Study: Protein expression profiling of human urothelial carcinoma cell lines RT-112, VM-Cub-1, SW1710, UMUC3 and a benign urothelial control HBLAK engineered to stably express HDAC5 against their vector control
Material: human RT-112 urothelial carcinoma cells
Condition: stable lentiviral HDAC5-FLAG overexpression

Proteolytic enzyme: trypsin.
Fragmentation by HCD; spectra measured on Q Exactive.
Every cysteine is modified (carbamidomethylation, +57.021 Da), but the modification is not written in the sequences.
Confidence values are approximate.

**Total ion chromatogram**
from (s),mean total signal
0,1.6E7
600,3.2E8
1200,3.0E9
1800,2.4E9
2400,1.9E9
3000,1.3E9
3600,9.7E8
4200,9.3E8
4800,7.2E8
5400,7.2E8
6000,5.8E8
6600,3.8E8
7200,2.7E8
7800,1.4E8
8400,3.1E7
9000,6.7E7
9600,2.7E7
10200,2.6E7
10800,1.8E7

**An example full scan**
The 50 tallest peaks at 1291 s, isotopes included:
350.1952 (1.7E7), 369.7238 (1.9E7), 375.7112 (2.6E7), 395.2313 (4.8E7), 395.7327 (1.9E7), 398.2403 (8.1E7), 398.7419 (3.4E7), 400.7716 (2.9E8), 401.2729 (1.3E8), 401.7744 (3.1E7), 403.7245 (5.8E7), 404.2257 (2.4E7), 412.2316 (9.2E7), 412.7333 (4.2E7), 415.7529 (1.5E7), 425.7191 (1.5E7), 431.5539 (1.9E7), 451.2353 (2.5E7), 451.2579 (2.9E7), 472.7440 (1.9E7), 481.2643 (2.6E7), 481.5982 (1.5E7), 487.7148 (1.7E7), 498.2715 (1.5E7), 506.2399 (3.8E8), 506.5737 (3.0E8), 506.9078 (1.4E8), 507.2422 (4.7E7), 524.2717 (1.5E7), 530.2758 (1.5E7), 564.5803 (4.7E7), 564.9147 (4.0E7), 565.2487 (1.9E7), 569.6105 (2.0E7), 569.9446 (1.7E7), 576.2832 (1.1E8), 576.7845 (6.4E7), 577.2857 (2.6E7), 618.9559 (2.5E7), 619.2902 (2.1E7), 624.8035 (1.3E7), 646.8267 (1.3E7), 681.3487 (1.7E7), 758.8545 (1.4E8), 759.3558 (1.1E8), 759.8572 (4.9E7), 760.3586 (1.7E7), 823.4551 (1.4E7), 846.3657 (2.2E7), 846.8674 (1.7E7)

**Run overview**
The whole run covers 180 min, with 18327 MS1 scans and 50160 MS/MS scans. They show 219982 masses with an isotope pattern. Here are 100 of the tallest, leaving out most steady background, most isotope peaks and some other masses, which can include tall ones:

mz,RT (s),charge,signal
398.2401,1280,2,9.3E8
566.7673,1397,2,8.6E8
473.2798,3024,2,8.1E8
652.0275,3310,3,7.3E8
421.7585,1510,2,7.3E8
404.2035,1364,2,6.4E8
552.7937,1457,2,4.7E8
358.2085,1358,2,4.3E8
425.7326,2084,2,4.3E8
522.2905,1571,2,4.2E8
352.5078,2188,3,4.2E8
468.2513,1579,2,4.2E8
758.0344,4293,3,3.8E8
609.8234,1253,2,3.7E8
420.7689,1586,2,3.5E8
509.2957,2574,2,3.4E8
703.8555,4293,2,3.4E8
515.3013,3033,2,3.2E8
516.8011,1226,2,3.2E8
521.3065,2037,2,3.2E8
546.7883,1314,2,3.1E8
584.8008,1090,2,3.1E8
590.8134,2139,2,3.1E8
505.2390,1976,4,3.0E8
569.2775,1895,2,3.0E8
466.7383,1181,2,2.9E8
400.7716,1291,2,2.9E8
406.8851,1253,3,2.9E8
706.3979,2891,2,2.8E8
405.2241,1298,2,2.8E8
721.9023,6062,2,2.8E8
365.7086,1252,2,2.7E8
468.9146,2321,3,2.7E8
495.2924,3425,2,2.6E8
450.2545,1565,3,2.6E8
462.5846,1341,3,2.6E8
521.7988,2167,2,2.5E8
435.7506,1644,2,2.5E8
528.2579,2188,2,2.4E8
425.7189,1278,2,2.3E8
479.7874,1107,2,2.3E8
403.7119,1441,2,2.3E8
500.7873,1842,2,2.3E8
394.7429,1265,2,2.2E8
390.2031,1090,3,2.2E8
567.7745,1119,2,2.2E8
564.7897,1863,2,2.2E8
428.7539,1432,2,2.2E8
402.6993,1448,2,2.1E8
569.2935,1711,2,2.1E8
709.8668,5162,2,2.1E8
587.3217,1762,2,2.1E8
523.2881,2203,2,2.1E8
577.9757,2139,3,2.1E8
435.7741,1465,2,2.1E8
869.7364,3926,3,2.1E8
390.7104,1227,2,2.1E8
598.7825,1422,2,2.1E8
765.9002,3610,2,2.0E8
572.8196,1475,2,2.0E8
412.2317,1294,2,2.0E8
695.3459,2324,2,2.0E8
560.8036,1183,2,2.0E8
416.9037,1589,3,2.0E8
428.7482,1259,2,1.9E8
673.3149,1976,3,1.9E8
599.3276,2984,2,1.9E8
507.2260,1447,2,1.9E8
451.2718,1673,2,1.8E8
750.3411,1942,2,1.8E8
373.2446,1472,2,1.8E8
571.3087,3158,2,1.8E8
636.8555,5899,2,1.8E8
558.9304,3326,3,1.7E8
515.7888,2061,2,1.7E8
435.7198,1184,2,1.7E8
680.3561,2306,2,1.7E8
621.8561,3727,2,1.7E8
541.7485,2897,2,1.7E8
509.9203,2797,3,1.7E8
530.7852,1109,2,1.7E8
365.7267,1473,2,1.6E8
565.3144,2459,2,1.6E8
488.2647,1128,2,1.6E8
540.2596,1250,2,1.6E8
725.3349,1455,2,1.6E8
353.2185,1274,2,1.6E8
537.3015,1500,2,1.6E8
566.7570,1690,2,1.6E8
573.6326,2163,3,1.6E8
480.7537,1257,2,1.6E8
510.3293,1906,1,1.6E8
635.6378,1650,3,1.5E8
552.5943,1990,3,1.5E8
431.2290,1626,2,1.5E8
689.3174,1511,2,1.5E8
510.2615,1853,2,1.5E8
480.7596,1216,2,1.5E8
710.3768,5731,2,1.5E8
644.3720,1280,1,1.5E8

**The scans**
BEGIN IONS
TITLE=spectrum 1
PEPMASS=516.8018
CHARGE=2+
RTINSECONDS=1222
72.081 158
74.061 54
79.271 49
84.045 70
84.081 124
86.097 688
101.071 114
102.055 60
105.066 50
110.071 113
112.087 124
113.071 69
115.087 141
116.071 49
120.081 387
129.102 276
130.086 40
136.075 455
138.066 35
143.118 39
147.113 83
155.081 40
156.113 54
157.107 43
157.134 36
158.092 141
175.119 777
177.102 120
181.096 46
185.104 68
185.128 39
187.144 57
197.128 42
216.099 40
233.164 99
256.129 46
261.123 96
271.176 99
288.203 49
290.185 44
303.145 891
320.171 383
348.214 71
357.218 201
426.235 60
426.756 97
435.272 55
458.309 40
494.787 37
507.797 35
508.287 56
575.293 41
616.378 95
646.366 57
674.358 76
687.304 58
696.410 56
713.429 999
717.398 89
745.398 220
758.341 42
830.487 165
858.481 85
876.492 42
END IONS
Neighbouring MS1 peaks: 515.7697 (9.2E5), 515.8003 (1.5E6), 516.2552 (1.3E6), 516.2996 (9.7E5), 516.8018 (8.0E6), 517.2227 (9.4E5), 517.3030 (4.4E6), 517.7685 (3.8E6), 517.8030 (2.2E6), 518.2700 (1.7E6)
Candidates:
1. YRPGTVALR, probability 99%
Peaks accounted for:
175.12: y1 +R
288.20: y2 +L
458.31: y4 +VA
616.38: y6 +GT
713.43: y7 +P
357.22: y7²⁺
435.27: y8²⁺ +R
320.17: b2 +YR
575.29: b5 +PGT
674.36: b6 +V
745.40: b7 +A
858.48: b8 +L
157.11: y1-H2O
158.09: y1-NH3
271.18: y2-NH3
348.21: y7-H2O²⁺
426.76: y8-NH3²⁺
303.15: b2-NH3
646.37: a6
717.40: a7
830.49: a8
507.80: precursor-H2O²⁺
508.29: precursor-NH3²⁺
155.08: internal PG
157.13: internal AL-CO
185.13: internal AL
256.13: internal PGT
426.24: internal PGTVA
72.08: immonium V
74.06: immonium T
86.10: immonium L/I
112.09: immonium R-NH3
136.08: immonium Y

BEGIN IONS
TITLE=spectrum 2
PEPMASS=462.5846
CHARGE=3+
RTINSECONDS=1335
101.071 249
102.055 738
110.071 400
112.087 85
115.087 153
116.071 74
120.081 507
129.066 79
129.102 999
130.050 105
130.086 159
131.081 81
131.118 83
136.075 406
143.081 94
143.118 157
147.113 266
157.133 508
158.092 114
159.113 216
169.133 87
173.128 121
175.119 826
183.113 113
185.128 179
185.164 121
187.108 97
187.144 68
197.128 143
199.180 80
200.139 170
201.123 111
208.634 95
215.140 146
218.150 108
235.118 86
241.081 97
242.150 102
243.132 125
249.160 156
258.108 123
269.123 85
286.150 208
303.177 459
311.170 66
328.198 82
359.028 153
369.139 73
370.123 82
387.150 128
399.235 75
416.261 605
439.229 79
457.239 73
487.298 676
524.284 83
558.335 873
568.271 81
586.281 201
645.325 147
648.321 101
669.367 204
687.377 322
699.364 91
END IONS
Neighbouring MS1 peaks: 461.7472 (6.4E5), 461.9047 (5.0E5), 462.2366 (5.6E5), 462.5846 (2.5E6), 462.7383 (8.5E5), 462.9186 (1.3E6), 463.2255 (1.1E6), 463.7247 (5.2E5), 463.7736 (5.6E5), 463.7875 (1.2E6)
Candidates:
1. AKQEELEAALQR, probability 98%
Peaks accounted for:
175.12: y1 +R
303.18: y2 +Q
416.26: y3 +L
208.63: y3²⁺
487.30: y4 +A
558.34: y5 +A
687.38: y6 +E
200.14: b2 +AK
328.20: b3 +Q
457.24: b4 +E
586.28: b5 +E
699.36: b6 +L
158.09: y1-NH3
286.15: y2-NH3
399.24: y3-NH3
669.37: y6-H2O
183.11: b2-NH3
311.17: b3-NH3
439.23: b4-H2O
568.27: b5-H2O
369.14: internal QEE-H2O
387.15: internal QEE
101.07: immonium Q
102.06: immonium E
112.09: immonium R-NH3

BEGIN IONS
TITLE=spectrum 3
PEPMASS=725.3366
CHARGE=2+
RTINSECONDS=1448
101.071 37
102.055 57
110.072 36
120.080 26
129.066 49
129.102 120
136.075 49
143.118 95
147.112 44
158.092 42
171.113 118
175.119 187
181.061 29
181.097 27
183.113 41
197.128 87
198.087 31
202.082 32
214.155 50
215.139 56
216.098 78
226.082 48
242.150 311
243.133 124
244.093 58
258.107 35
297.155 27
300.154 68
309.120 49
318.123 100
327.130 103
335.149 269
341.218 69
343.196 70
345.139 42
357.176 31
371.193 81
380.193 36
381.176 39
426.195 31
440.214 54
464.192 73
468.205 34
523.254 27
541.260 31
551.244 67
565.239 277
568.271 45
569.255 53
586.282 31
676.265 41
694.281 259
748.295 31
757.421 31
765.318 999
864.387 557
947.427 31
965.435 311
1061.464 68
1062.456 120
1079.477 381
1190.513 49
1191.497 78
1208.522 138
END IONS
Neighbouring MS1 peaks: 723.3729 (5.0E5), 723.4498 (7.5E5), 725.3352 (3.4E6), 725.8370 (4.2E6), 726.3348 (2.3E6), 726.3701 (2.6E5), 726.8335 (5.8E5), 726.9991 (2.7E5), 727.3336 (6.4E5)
Candidates:
1. AGLENTVAETECR, probability 99%
Peaks accounted for:
175.12: y1 +R
335.15: y2 +C
464.19: y3 +E
565.24: y4 +T
694.28: y5 +E
765.32: y6 +A
864.39: y7 +V
965.44: y8 +T
1079.48: y9 +N
1208.52: y10 +E
129.07: b2 +AG
242.15: b3 +L
371.19: b4 +E
586.28: b6 +NT
158.09: y1-NH3
318.12: y2-NH3
676.27: y5-H2O
748.30: y6-NH3
947.43: y8-H2O
1061.46: y9-H2O
1062.46: y9-NH3
1190.51: y10-H2O
1191.50: y10-NH3
468.21: b5-NH3
568.27: b6-H2O
569.26: b6-NH3
101.07: a2
214.16: a3
343.20: a4
143.12: internal GL-CO
171.11: internal GL
198.09: internal NT-H2O
215.14: internal LE-CO
216.10: internal NT
226.08: internal EN-H2O
243.13: internal LE
244.09: internal EN
300.15: internal GLE
327.13: internal ENT-H2O
345.14: internal ENT
357.18: internal LEN
102.06: immonium E

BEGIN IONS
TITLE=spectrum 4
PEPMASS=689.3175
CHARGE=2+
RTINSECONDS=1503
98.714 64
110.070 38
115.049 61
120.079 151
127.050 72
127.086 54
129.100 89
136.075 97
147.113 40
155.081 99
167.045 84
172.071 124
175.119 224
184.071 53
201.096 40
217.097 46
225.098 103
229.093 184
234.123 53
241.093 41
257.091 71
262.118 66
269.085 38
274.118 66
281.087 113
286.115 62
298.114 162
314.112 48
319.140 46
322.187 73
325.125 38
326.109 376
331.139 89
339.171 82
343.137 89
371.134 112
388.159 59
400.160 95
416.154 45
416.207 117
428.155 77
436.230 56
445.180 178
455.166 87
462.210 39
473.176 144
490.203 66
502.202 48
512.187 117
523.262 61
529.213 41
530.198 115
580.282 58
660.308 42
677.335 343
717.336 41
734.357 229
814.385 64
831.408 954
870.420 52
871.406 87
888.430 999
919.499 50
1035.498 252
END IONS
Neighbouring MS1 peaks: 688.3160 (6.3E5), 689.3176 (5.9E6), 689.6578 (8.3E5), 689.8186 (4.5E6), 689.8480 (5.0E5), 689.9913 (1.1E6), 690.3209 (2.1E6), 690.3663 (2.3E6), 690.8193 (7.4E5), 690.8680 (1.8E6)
Candidates:
1. GGGGNFGPGPGSNFR, probability 99%
Peaks accounted for:
175.12: y1 +R
322.19: y2 +F
436.23: y3 +N
523.26: y4 +S
580.28: y5 +G
677.34: y6 +P
734.36: y7 +G
831.41: y8 +P
416.21: y8²⁺
888.43: y9 +G
1035.50: y10 +F
115.05: b2 +GG
172.07: b3 +G
229.09: b4 +G
343.14: b5 +N
490.20: b6 +F
660.31: y6-NH3
717.34: y7-NH3
814.39: y8-NH3
870.42: y9-H2O
871.41: y9-NH3
325.13: b5-H2O
326.11: b5-NH3
473.18: b6-NH3
529.21: b7-H2O
530.20: b7-NH3
201.10: a4
462.21: a6
127.09: internal GP-CO
155.08: internal GP
234.12: internal NF-CO
262.12: internal NF
286.12: internal GGGN
319.14: internal GNF
120.08: immonium F

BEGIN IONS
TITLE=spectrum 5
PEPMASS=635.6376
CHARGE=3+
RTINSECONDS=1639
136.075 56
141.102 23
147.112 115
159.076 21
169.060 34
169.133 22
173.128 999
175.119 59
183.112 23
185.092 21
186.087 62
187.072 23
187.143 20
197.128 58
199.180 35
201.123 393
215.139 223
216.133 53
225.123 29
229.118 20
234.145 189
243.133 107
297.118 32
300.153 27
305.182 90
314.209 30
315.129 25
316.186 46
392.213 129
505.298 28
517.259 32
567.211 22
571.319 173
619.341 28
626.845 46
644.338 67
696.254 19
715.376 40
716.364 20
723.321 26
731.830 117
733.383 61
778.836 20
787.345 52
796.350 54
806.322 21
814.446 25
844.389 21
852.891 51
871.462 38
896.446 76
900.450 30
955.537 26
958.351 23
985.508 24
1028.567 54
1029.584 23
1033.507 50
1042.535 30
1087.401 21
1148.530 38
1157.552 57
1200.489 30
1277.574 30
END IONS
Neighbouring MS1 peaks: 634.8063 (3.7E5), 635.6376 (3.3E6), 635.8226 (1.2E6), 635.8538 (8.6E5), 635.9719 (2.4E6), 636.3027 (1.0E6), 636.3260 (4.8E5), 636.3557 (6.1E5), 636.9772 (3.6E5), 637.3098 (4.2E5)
Candidates:
1. SLLEGQEDHYNNLSASK, probability 99%
Peaks accounted for:
147.11: y1 +K
234.15: y2 +S
305.18: y3 +A
392.21: y4 +S
505.30: y5 +L
619.34: y6 +N
733.38: y7 +N
896.45: y8 +Y
1033.51: y9 +H
517.26: y9²⁺
1148.53: y10 +D
1277.57: y11 +E
731.83: y13²⁺ +GQ
796.35: y14²⁺ +E
852.89: y15²⁺ +L
201.12: b2 +SL
314.21: b3 +L
216.13: y2-H2O
715.38: y7-H2O
723.32: y13-NH3²⁺
787.35: y14-H2O²⁺
844.39: y15-NH3²⁺
183.11: b2-H2O
173.13: a2
159.08: internal SA
169.06: internal EG-H2O
186.09: internal GQ
187.07: internal EG
215.14: internal LE-CO
225.12: internal LE-H2O
243.13: internal LE
297.12: internal EGQ-H2O
300.15: internal LEG
315.13: internal EGQ
136.08: immonium Y

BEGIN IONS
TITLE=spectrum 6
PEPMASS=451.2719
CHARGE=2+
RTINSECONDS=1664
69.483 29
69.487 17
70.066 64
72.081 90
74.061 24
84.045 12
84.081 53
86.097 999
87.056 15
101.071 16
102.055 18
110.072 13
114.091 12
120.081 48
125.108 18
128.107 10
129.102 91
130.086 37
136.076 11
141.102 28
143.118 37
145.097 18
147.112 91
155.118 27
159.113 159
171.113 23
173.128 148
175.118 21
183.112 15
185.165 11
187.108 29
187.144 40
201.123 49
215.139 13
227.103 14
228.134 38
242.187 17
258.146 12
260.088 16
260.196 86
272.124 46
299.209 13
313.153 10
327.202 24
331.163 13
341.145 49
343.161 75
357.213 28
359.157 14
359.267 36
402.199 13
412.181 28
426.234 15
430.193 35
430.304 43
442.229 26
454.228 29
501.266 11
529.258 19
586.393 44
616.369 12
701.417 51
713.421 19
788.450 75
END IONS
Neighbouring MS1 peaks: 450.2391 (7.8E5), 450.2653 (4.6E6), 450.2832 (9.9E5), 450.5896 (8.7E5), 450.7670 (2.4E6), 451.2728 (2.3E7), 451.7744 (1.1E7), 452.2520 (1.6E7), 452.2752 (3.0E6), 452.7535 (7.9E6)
Candidates:
1. LSDGVAVLK, probability 99%
Peaks accounted for:
147.11: y1 +K
260.20: y2 +L
359.27: y3 +V
430.30: y4 +A
586.39: y6 +GV
701.42: y7 +D
788.45: y8 +S
201.12: b2 +LS
129.10: y1-H2O
130.09: y1-NH3
242.19: y2-H2O
183.11: b2-H2O
454.23: b5-H2O
173.13: a2
143.12: internal VA-CO
171.11: internal VA
228.13: internal GVA
260.09: internal SDG
272.12: internal DGV
327.20: internal GVAV
343.16: internal DGVA
359.16: internal SDGV
72.08: immonium V
84.08: immonium K-NH3
86.10: immonium L/I

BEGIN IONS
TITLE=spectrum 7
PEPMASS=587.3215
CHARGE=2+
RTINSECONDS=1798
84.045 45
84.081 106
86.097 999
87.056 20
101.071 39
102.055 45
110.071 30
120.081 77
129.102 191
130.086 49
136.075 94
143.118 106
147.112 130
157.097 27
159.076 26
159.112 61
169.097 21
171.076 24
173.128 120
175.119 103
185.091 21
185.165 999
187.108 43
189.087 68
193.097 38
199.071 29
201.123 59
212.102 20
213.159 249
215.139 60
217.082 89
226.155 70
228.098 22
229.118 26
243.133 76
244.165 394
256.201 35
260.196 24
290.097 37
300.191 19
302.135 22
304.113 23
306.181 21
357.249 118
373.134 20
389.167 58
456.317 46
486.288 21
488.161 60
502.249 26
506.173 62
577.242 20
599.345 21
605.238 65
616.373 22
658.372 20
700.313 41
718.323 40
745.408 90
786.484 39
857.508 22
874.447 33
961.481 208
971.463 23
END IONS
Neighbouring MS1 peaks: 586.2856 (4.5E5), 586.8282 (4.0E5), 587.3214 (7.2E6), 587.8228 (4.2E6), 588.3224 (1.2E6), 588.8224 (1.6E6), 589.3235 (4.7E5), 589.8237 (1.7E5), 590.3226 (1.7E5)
Candidates:
1. LVSESSDVLPK, probability 99%
Peaks accounted for:
147.11: y1 +K
244.17: y2 +P
357.25: y3 +L
456.32: y4 +V
658.37: y6 +SD
745.41: y7 +S
874.45: y8 +E
961.48: y9 +S
213.16: b2 +LV
300.19: b3 +S
718.32: b7
129.10: y1-H2O
130.09: y1-NH3
226.16: y2-H2O
700.31: b7-H2O
185.17: a2
159.11: internal VS-CO
169.10: internal VS-H2O
187.11: internal VS
189.09: internal SE-CO
199.07: internal SE-H2O
217.08: internal SE
290.10: internal SSD
302.14: internal SDV
304.11: internal SES
389.17: internal SSDV
84.05: immonium E-H2O
84.08: immonium K-NH3
86.10: immonium L/I
102.06: immonium E

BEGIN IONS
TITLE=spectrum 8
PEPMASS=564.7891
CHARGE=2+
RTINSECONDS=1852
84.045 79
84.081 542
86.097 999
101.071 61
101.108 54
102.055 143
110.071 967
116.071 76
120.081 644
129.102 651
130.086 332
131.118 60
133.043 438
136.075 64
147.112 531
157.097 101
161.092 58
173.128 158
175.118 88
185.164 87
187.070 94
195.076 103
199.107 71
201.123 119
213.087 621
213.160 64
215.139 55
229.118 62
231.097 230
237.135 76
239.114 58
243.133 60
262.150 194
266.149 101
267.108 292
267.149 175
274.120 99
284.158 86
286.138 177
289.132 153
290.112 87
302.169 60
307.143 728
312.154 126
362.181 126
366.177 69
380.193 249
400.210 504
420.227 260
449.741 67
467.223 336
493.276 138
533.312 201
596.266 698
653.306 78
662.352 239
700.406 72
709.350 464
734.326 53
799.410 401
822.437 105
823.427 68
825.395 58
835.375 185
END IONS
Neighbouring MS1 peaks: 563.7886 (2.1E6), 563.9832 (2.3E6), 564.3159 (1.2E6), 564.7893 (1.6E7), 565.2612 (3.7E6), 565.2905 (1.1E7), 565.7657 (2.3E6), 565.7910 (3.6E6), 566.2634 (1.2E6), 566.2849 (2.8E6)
Candidates:
1. [Acetyl]-STVHEILCK, probability 99%
Peaks accounted for:
147.11: y1 +K
307.14: y2 +C
420.23: y3 +L
533.31: y4 +I
662.35: y5 +E
799.41: y6 +H
400.21: y6²⁺
449.74: y7²⁺ +V
231.10: b2 +[Acetyl]-ST
467.22: b4 +VH
596.27: b5 +E
709.35: b6 +I
822.44: b7 +L
129.10: y1-H2O
130.09: y1-NH3
289.13: y2-H2O
213.09: b2-H2O
312.15: b3-H2O
102.06: a1
302.17: a3
173.13: internal TV-CO
201.12: internal TV
215.14: internal EI-CO
237.14: internal VH
239.11: internal HE-CO
243.13: internal EI
267.11: internal HE
274.12: internal LC
362.18: internal HEI-H2O
366.18: internal VHE
380.19: internal HEI
493.28: internal HEIL
84.05: immonium E-H2O
84.08: immonium K-NH3
86.10: immonium L/I
101.11: immonium K
110.07: immonium H
133.04: immonium C(cam)

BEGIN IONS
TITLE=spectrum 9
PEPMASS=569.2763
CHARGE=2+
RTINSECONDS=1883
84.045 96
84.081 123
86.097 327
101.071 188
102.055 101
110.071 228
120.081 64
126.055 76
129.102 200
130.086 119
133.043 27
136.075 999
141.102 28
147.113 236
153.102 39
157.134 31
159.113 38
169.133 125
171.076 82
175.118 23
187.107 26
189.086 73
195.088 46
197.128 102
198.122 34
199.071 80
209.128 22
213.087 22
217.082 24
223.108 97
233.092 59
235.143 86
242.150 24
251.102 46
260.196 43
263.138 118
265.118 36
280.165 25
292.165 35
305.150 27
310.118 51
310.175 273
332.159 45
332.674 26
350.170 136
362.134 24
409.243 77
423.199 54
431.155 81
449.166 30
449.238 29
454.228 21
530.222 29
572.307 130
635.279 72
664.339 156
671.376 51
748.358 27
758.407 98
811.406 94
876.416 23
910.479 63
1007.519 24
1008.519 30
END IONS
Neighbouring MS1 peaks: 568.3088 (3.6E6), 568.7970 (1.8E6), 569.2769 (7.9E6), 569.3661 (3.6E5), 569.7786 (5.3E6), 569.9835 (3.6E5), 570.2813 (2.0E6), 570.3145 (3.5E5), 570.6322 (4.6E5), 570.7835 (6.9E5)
Candidates:
1. ESYSVYVYK, probability 99%
Peaks accounted for:
147.11: y1 +K
310.18: y2 +Y
409.24: y3 +V
572.31: y4 +Y
671.38: y5 +V
758.41: y6 +S
217.08: b2 +ES
129.10: y1-H2O
130.09: y1-NH3
292.17: y2-H2O
199.07: b2-H2O
362.13: b3-H2O
449.17: b4-H2O
102.06: a1
189.09: a2
159.11: internal SV-CO
187.11: internal SV
223.11: internal SY-CO
233.09: internal SY-H2O
235.14: internal VY-CO
251.10: internal SY
263.14: internal VY
332.16: internal YSV-H2O
350.17: internal YSV
449.24: internal SVYV
84.05: immonium E-H2O
84.08: immonium K-NH3
136.08: immonium Y

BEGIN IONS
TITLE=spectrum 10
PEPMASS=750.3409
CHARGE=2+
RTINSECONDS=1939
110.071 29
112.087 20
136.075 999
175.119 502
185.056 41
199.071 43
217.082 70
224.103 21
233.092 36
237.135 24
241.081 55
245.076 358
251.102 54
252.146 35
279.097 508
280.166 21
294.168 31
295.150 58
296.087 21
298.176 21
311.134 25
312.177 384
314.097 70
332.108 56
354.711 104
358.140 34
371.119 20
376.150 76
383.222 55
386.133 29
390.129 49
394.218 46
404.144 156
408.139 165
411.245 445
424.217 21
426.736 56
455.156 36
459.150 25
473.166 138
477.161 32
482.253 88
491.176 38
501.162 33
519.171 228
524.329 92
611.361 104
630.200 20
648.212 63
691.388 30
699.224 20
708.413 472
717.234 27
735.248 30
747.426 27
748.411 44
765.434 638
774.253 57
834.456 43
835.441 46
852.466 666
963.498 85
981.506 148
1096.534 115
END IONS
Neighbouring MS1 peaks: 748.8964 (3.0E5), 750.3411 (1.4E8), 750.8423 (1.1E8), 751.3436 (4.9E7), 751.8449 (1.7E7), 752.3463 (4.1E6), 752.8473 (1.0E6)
Candidates:
1. [Gln->pyro-Glu]-QEYDESGPSIVHR, probability 99%
Peaks accounted for:
175.12: y1 +R
312.18: y2 +H
411.25: y3 +V
524.33: y4 +I
611.36: y5 +S
708.41: y6 +P
354.71: y6²⁺
765.43: y7 +G
383.22: y7²⁺
852.47: y8 +S
426.74: y8²⁺
981.51: y9 +E
1096.53: y10 +D
241.08: b2 +[Gln->pyro-Glu]-QE
404.14: b3 +Y
519.17: b4 +D
648.21: b5 +E
735.25: b6 +S
294.17: y2-H2O
295.15: y2-NH3
394.22: y3-NH3
691.39: y6-NH3
747.43: y7-H2O
748.41: y7-NH3
834.46: y8-H2O
835.44: y8-NH3
963.50: y9-H2O
482.25: y9-H2O²⁺
386.13: b3-H2O
501.16: b4-H2O
630.20: b5-H2O
717.23: b6-H2O
774.25: b7-H2O
376.15: a3
491.18: a4
199.07: internal ES-H2O
217.08: internal ES
237.14: internal VH
245.08: internal DE
251.10: internal YD-CO
279.10: internal YD
280.17: internal PSI-H2O
298.18: internal PSI
314.10: internal DES-H2O
332.11: internal DES
390.13: internal EYD-H2O
408.14: internal EYD
110.07: immonium H
112.09: immonium R-NH3
136.08: immonium Y

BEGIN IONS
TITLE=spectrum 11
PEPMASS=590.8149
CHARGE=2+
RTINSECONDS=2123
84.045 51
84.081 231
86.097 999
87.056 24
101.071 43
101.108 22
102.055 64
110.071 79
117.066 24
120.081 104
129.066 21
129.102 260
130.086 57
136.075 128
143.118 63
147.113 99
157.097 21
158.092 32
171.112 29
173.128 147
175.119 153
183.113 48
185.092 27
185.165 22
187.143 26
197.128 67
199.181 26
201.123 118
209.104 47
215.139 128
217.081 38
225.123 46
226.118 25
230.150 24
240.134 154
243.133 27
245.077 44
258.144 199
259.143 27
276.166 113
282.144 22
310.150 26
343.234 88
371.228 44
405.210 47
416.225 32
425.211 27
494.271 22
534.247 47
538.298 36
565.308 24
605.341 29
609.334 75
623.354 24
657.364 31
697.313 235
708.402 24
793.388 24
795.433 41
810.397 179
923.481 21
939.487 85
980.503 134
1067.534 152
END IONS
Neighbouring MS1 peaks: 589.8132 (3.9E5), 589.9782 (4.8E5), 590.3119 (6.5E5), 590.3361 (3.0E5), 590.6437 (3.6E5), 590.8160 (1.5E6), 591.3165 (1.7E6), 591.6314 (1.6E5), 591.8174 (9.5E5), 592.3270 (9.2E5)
Candidates:
1. ISGLIYEETR, probability 99%
Peaks accounted for:
175.12: y1 +R
276.17: y2 +T
405.21: y3 +E
534.25: y4 +E
697.31: y5 +Y
810.40: y6 +I
923.48: y7 +L
980.50: y8 +G
1067.53: y9 +S
201.12: b2 +IS
258.14: b3 +G
371.23: b4 +L
158.09: y1-NH3
183.11: b2-H2O
240.13: b3-H2O
173.13: a2
230.15: a3
343.23: a4
143.12: internal GL-CO
171.11: internal GL
84.05: immonium E-H2O
86.10: immonium L/I
102.06: immonium E
136.08: immonium Y
Likely also present: ELGSSVALYSR, 2+, precursor 591.31. Ions: b2 243.13, y3 425.21, y4 538.30, y5 609.33, y6 708.40, y7 795.43, y9 939.49

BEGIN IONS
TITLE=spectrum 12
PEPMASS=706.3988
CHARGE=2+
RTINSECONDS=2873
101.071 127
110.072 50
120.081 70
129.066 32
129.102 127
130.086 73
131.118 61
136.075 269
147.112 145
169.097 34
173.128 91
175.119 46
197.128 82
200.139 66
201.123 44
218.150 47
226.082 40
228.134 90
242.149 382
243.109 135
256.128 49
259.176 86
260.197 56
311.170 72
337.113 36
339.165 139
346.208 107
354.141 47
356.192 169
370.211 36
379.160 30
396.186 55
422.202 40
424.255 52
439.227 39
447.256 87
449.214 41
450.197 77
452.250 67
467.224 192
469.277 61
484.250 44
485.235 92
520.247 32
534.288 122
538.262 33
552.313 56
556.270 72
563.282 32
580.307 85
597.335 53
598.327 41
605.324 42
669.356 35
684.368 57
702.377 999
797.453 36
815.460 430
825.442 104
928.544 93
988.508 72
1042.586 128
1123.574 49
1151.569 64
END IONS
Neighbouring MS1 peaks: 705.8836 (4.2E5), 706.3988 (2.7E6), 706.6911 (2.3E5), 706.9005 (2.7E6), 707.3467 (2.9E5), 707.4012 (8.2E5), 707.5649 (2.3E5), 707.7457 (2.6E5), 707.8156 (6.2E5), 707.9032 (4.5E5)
Candidates:
1. GALQNIIPASTGAAK, probability 99%
Peaks accounted for:
147.11: y1 +K
218.15: y2 +A
346.21: y4 +GA
447.26: y5 +T
534.29: y6 +S
605.32: y7 +A
702.38: y8 +P
815.46: y9 +I
928.54: y10 +I
1042.59: y11 +N
129.07: b2 +GA
242.15: b3 +L
370.21: b4 +Q
484.25: b5 +N
597.34: b6 +I
129.10: y1-H2O
130.09: y1-NH3
200.14: y2-H2O
201.12: y2-NH3
684.37: y8-H2O
797.45: y9-H2O
467.22: b5-NH3
580.31: b6-NH3
101.07: a2
169.10: internal PA
228.13: internal NI
243.11: internal QN
256.13: internal PAS
356.19: internal LQN
469.28: internal LQNI
485.24: internal PASTGA

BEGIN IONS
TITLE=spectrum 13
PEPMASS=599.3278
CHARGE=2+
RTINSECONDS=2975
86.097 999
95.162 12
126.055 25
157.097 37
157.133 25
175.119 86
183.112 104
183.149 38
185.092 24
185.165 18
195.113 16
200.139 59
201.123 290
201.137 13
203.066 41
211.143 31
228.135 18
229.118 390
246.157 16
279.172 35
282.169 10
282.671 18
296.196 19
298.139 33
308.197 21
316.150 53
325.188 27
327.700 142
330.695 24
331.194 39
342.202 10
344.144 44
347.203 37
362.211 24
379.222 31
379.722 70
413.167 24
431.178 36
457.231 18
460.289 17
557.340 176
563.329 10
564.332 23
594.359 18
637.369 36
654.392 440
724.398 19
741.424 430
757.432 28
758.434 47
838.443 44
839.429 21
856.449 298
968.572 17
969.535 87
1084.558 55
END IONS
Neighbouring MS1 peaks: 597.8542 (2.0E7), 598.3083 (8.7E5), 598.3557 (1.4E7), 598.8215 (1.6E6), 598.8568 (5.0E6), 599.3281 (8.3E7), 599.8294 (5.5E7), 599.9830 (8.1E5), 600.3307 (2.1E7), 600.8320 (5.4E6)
Candidates:
1. LDIDSPPITAR, probability 99%
Peaks accounted for:
175.12: y1 +R
246.16: y2 +A
347.20: y3 +T
460.29: y4 +I
557.34: y5 +P
279.17: y5²⁺
654.39: y6 +P
327.70: y6²⁺
741.42: y7 +S
856.45: y8 +D
969.54: y9 +I
1084.56: y10 +D
229.12: b2 +LD
342.20: b3 +I
457.23: b4 +D
637.37: y6-NH3
724.40: y7-NH3
362.21: y7-H2O²⁺
838.44: y8-H2O
839.43: y8-NH3
201.12: a2
157.10: internal SP-CO
183.15: internal PI-CO
185.09: internal SP
195.11: internal PP
203.07: internal DS
211.14: internal PI
298.14: internal IDS-H2O
308.20: internal PPI
316.15: internal IDS
344.14: internal DID
431.18: internal DIDS
86.10: immonium L/I

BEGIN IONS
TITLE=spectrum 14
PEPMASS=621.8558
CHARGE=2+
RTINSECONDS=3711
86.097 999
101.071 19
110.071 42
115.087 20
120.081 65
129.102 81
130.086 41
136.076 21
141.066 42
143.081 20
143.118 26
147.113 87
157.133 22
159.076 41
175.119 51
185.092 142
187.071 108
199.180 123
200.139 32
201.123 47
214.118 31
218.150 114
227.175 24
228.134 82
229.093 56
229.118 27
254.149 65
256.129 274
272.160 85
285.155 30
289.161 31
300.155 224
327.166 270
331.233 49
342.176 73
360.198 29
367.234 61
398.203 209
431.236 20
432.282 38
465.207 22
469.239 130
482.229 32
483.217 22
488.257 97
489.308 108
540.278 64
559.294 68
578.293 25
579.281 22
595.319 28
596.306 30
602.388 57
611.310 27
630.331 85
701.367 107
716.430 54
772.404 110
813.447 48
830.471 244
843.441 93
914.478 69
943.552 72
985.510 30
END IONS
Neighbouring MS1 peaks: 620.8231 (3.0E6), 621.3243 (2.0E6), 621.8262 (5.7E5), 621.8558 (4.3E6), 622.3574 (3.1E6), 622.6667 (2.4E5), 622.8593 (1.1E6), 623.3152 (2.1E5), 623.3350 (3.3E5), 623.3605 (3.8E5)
Candidates:
1. ADLINNLGTIAK, probability 99%
Peaks accounted for:
147.11: y1 +K
218.15: y2 +A
331.23: y3 +I
432.28: y4 +T
602.39: y6 +LG
716.43: y7 +N
830.47: y8 +N
943.55: y9 +I
187.07: b2 +AD
300.16: b3 +L
129.10: y1-H2O
130.09: y1-NH3
200.14: y2-H2O
201.12: y2-NH3
813.45: y8-NH3
159.08: a2
272.16: a3
199.18: internal LI-CO
227.18: internal LI
228.13: internal IN
229.09: internal NN
229.12: internal DL
285.16: internal NLG
342.18: internal INN
86.10: immonium L/I

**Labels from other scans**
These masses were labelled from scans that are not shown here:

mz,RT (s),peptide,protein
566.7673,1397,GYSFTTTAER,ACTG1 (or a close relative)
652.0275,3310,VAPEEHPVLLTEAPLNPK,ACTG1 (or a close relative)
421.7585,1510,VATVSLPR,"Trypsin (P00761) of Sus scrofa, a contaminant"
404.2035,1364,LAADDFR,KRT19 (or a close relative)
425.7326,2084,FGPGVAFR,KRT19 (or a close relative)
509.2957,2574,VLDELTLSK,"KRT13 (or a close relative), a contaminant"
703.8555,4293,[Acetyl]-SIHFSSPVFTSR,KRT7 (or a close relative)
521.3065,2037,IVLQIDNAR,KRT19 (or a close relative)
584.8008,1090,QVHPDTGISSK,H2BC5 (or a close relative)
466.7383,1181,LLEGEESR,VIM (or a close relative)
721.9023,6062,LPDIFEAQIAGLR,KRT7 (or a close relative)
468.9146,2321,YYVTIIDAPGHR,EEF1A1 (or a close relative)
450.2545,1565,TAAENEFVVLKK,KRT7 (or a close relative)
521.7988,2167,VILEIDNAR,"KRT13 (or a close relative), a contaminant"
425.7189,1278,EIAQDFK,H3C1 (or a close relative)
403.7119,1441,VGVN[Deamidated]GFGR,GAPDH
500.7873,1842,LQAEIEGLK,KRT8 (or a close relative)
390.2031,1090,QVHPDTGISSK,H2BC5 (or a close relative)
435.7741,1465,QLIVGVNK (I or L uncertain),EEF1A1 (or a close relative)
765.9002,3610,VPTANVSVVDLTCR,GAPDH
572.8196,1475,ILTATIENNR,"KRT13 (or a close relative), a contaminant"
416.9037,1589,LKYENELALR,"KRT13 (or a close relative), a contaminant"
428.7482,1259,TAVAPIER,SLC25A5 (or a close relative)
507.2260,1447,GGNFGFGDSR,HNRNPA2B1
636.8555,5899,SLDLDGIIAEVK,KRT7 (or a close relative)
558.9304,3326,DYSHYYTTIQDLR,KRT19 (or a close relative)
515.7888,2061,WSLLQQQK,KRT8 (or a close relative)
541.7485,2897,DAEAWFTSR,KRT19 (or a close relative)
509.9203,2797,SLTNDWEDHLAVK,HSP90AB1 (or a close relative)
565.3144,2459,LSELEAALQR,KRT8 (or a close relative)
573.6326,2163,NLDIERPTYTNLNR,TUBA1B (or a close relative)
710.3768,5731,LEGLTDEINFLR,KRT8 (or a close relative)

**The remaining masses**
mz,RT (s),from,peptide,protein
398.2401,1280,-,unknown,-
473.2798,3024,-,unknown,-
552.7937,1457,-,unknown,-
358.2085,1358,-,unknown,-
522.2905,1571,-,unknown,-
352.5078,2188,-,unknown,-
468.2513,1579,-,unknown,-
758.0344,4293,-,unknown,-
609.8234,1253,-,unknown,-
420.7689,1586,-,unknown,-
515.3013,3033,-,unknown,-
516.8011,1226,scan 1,YRPGTVALR,H3C1 (or a close relative)
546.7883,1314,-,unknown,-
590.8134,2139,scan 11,ISGLIYEETR,H4C1
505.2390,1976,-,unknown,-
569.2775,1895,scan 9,ESYSVYVYK,H2BC5 (or a close relative)
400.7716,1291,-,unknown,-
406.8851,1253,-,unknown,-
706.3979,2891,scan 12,GALQNIIPASTGAAK,GAPDH
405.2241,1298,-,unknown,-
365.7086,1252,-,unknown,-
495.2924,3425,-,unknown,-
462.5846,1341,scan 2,AKQEELEAALQR,KRT7 (or a close relative)
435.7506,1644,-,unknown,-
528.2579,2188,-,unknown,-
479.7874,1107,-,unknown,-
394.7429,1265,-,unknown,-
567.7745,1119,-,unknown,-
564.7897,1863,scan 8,[Acetyl]-STVHEILCK,ANXA2 (or a close relative)
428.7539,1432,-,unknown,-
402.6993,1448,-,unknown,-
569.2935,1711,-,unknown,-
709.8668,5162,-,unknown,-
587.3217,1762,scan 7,LVSESSDVLPK,KRT8 (or a close relative)
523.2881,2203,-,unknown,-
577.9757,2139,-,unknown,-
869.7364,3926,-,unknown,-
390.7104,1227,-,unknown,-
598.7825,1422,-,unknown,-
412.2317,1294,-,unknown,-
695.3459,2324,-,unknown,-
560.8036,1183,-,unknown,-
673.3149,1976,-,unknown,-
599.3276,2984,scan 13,LDIDSPPITAR,PKM
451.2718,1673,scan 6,LSDGVAVLK,HSPD1
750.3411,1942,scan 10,[Gln->pyro-Glu]-QEYDESGPSIVHR,ACTG1 (or a close relative)
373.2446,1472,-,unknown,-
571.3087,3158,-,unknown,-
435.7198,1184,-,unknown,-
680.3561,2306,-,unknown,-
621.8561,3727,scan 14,ADLINNLGTIAK,HSP90AB1 (or a close relative)
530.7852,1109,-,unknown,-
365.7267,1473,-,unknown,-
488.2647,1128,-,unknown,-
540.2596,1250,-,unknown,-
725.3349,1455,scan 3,AGLENTVAETECR,"KRT13 (or a close relative), a contaminant"
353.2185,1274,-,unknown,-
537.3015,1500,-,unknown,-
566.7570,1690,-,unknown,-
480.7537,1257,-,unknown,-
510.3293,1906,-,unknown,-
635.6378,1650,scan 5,SLLEGQEDHYNNLSASK,KRT19 (or a close relative)
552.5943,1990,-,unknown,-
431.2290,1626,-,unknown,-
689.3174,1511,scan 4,GGGGNFGPGPGSNFR,HNRNPA2B1
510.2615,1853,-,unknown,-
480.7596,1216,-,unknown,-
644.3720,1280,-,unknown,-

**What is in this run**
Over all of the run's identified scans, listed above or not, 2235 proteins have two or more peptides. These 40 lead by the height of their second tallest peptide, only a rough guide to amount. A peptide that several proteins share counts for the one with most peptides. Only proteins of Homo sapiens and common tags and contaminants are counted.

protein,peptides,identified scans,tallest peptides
"Actin, cytoplasmic 2 (ACTG1, P63261)",26,75,8.6E8 8.5E8 7.8E8
"Keratin, type I cytoskeletal 19 (KRT19, P08727)",30,73,6.4E8 4.3E8 3.2E8
"Elongation factor 1-alpha 1 (EEF1A1, P68104) (or a close relative)",22,44,4.3E8 3.7E8 3.6E8
"Keratin, type II cytoskeletal 7 (KRT7, P08729)",34,85,6.4E8 3.5E8 3.4E8
"Histone H2A type 1-D (H2AC7, P20671) (or a close relative)",4,14,7.4E8 3.5E8 1.3E8
"Histone H3.1 (H3C1, P68431)",6,11,5.2E8 3.2E8 2.3E8
"Histone H4 (H4C1, P62805)",9,25,3.6E8 3.1E8 2.0E7
"Histone H2B type 1-D (H2BC5, P58876) (or a close relative)",9,20,6.2E8 3.1E8 3.0E8
"Keratin, type I cytoskeletal 13 (KRT13, P13646), a common contaminant",19,31,3.4E8 2.5E8 2.0E8
"Glyceraldehyde-3-phosphate dehydrogenase (GAPDH, P04406)",20,60,2.8E8 2.3E8 2.0E8
"Keratin, type II cytoskeletal 8 (KRT8, P05787)",24,53,2.3E8 2.1E8 1.7E8
"Heat shock protein HSP 90-beta (HSP90AB1, P08238)",44,90,1.7E8 1.7E8 1.4E8
"Heterogeneous nuclear ribonucleoproteins A2/B1 (HNRNPA2B1, P22626)",18,40,1.9E8 1.5E8 1.1E8
"Annexin A2 (ANXA2, P07355)",27,49,2.2E8 1.4E8 1.1E8
"Heat shock cognate 71 kDa protein (HSPA8, P11142)",27,56,1.3E8 1.3E8 1.2E8
"60 kDa heat shock protein, mitochondrial (HSPD1, P10809)",37,71,1.8E8 1.2E8 1.2E8
"Fructose-bisphosphate aldolase A (ALDOA, P04075)",19,33,1.3E8 1.1E8 9.1E7
"ADP/ATP translocase 2 (SLC25A5, P05141)",18,30,1.9E8 1.1E8 1.1E8
"Pyruvate kinase PKM (PKM, P14618)",28,67,1.9E8 1.0E8 4.7E7
"Peroxiredoxin-1 (PRDX1, Q06830)",13,16,1.0E8 1.0E8 8.4E7
"Heterogeneous nuclear ribonucleoprotein A1 (HNRNPA1, P09651)",23,38,9.8E7 9.7E7 4.5E7
"Keratin, type I cytoskeletal 17 (KRT17, Q04695), a common contaminant",20,38,1.4E8 9.3E7 5.3E7
"ATP synthase F(1) complex subunit alpha, mitochondrial (ATP5F1A, P25705)",22,31,1.1E8 9.3E7 7.6E7
"Heterogeneous nuclear ribonucleoprotein K (HNRNPK, P61978)",16,39,1.4E8 8.6E7 5.7E7
"Nucleolin (NCL, P19338)",17,31,1.0E8 7.9E7 7.4E7
"Heat shock protein HSP 90-alpha (HSP90AA1, P07900)",28,47,1.2E8 7.3E7 6.6E7
"Malate dehydrogenase, mitochondrial (MDH2, P40926)",12,20,1.0E8 7.2E7 6.8E7
"Heterogeneous nuclear ribonucleoproteins C1/C2 (HNRNPC, P07910)",10,23,7.3E7 7.1E7 6.1E7
"Ras-related protein Rab-1A (RAB1A, P62820)",12,16,1.0E8 7.1E7 3.9E7
"14-3-3 protein zeta/delta (YWHAZ, P63104)",14,25,2.4E8 7.0E7 3.6E7
"Fatty acid-binding protein, adipocyte (FABP4, P15090)",7,24,1.1E8 7.0E7 7.9E6
"Heterogeneous nuclear ribonucleoprotein U (HNRNPU, Q00839)",33,46,9.2E7 6.8E7 5.3E7
"Keratin, type I cytoskeletal 18 (KRT18, P05783)",12,14,6.6E7 6.6E7 3.0E7
"L-lactate dehydrogenase B chain (LDHB, P07195)",13,24,7.8E7 6.5E7 4.1E7
"Alpha-enolase (ENO1, P06733)",24,37,8.1E7 6.3E7 5.6E7
"Non-selective voltage-gated ion channel VDAC1 (VDAC1, P21796)",16,32,8.1E7 6.2E7 5.0E7
"Prelamin-A/C (LMNA, P02545)",28,39,6.5E7 6.1E7 5.8E7
"Peptidyl-prolyl cis-trans isomerase B (PPIB, P23284)",12,23,6.2E7 5.8E7 5.6E7
"Tubulin alpha-1B chain (TUBA1B, P68363) (or a close relative)",21,53,1.6E8 5.5E7 5.1E7
"Non-selective voltage-gated ion channel VDAC2 (VDAC2, P45880)",12,20,6.5E7 5.5E7 3.6E7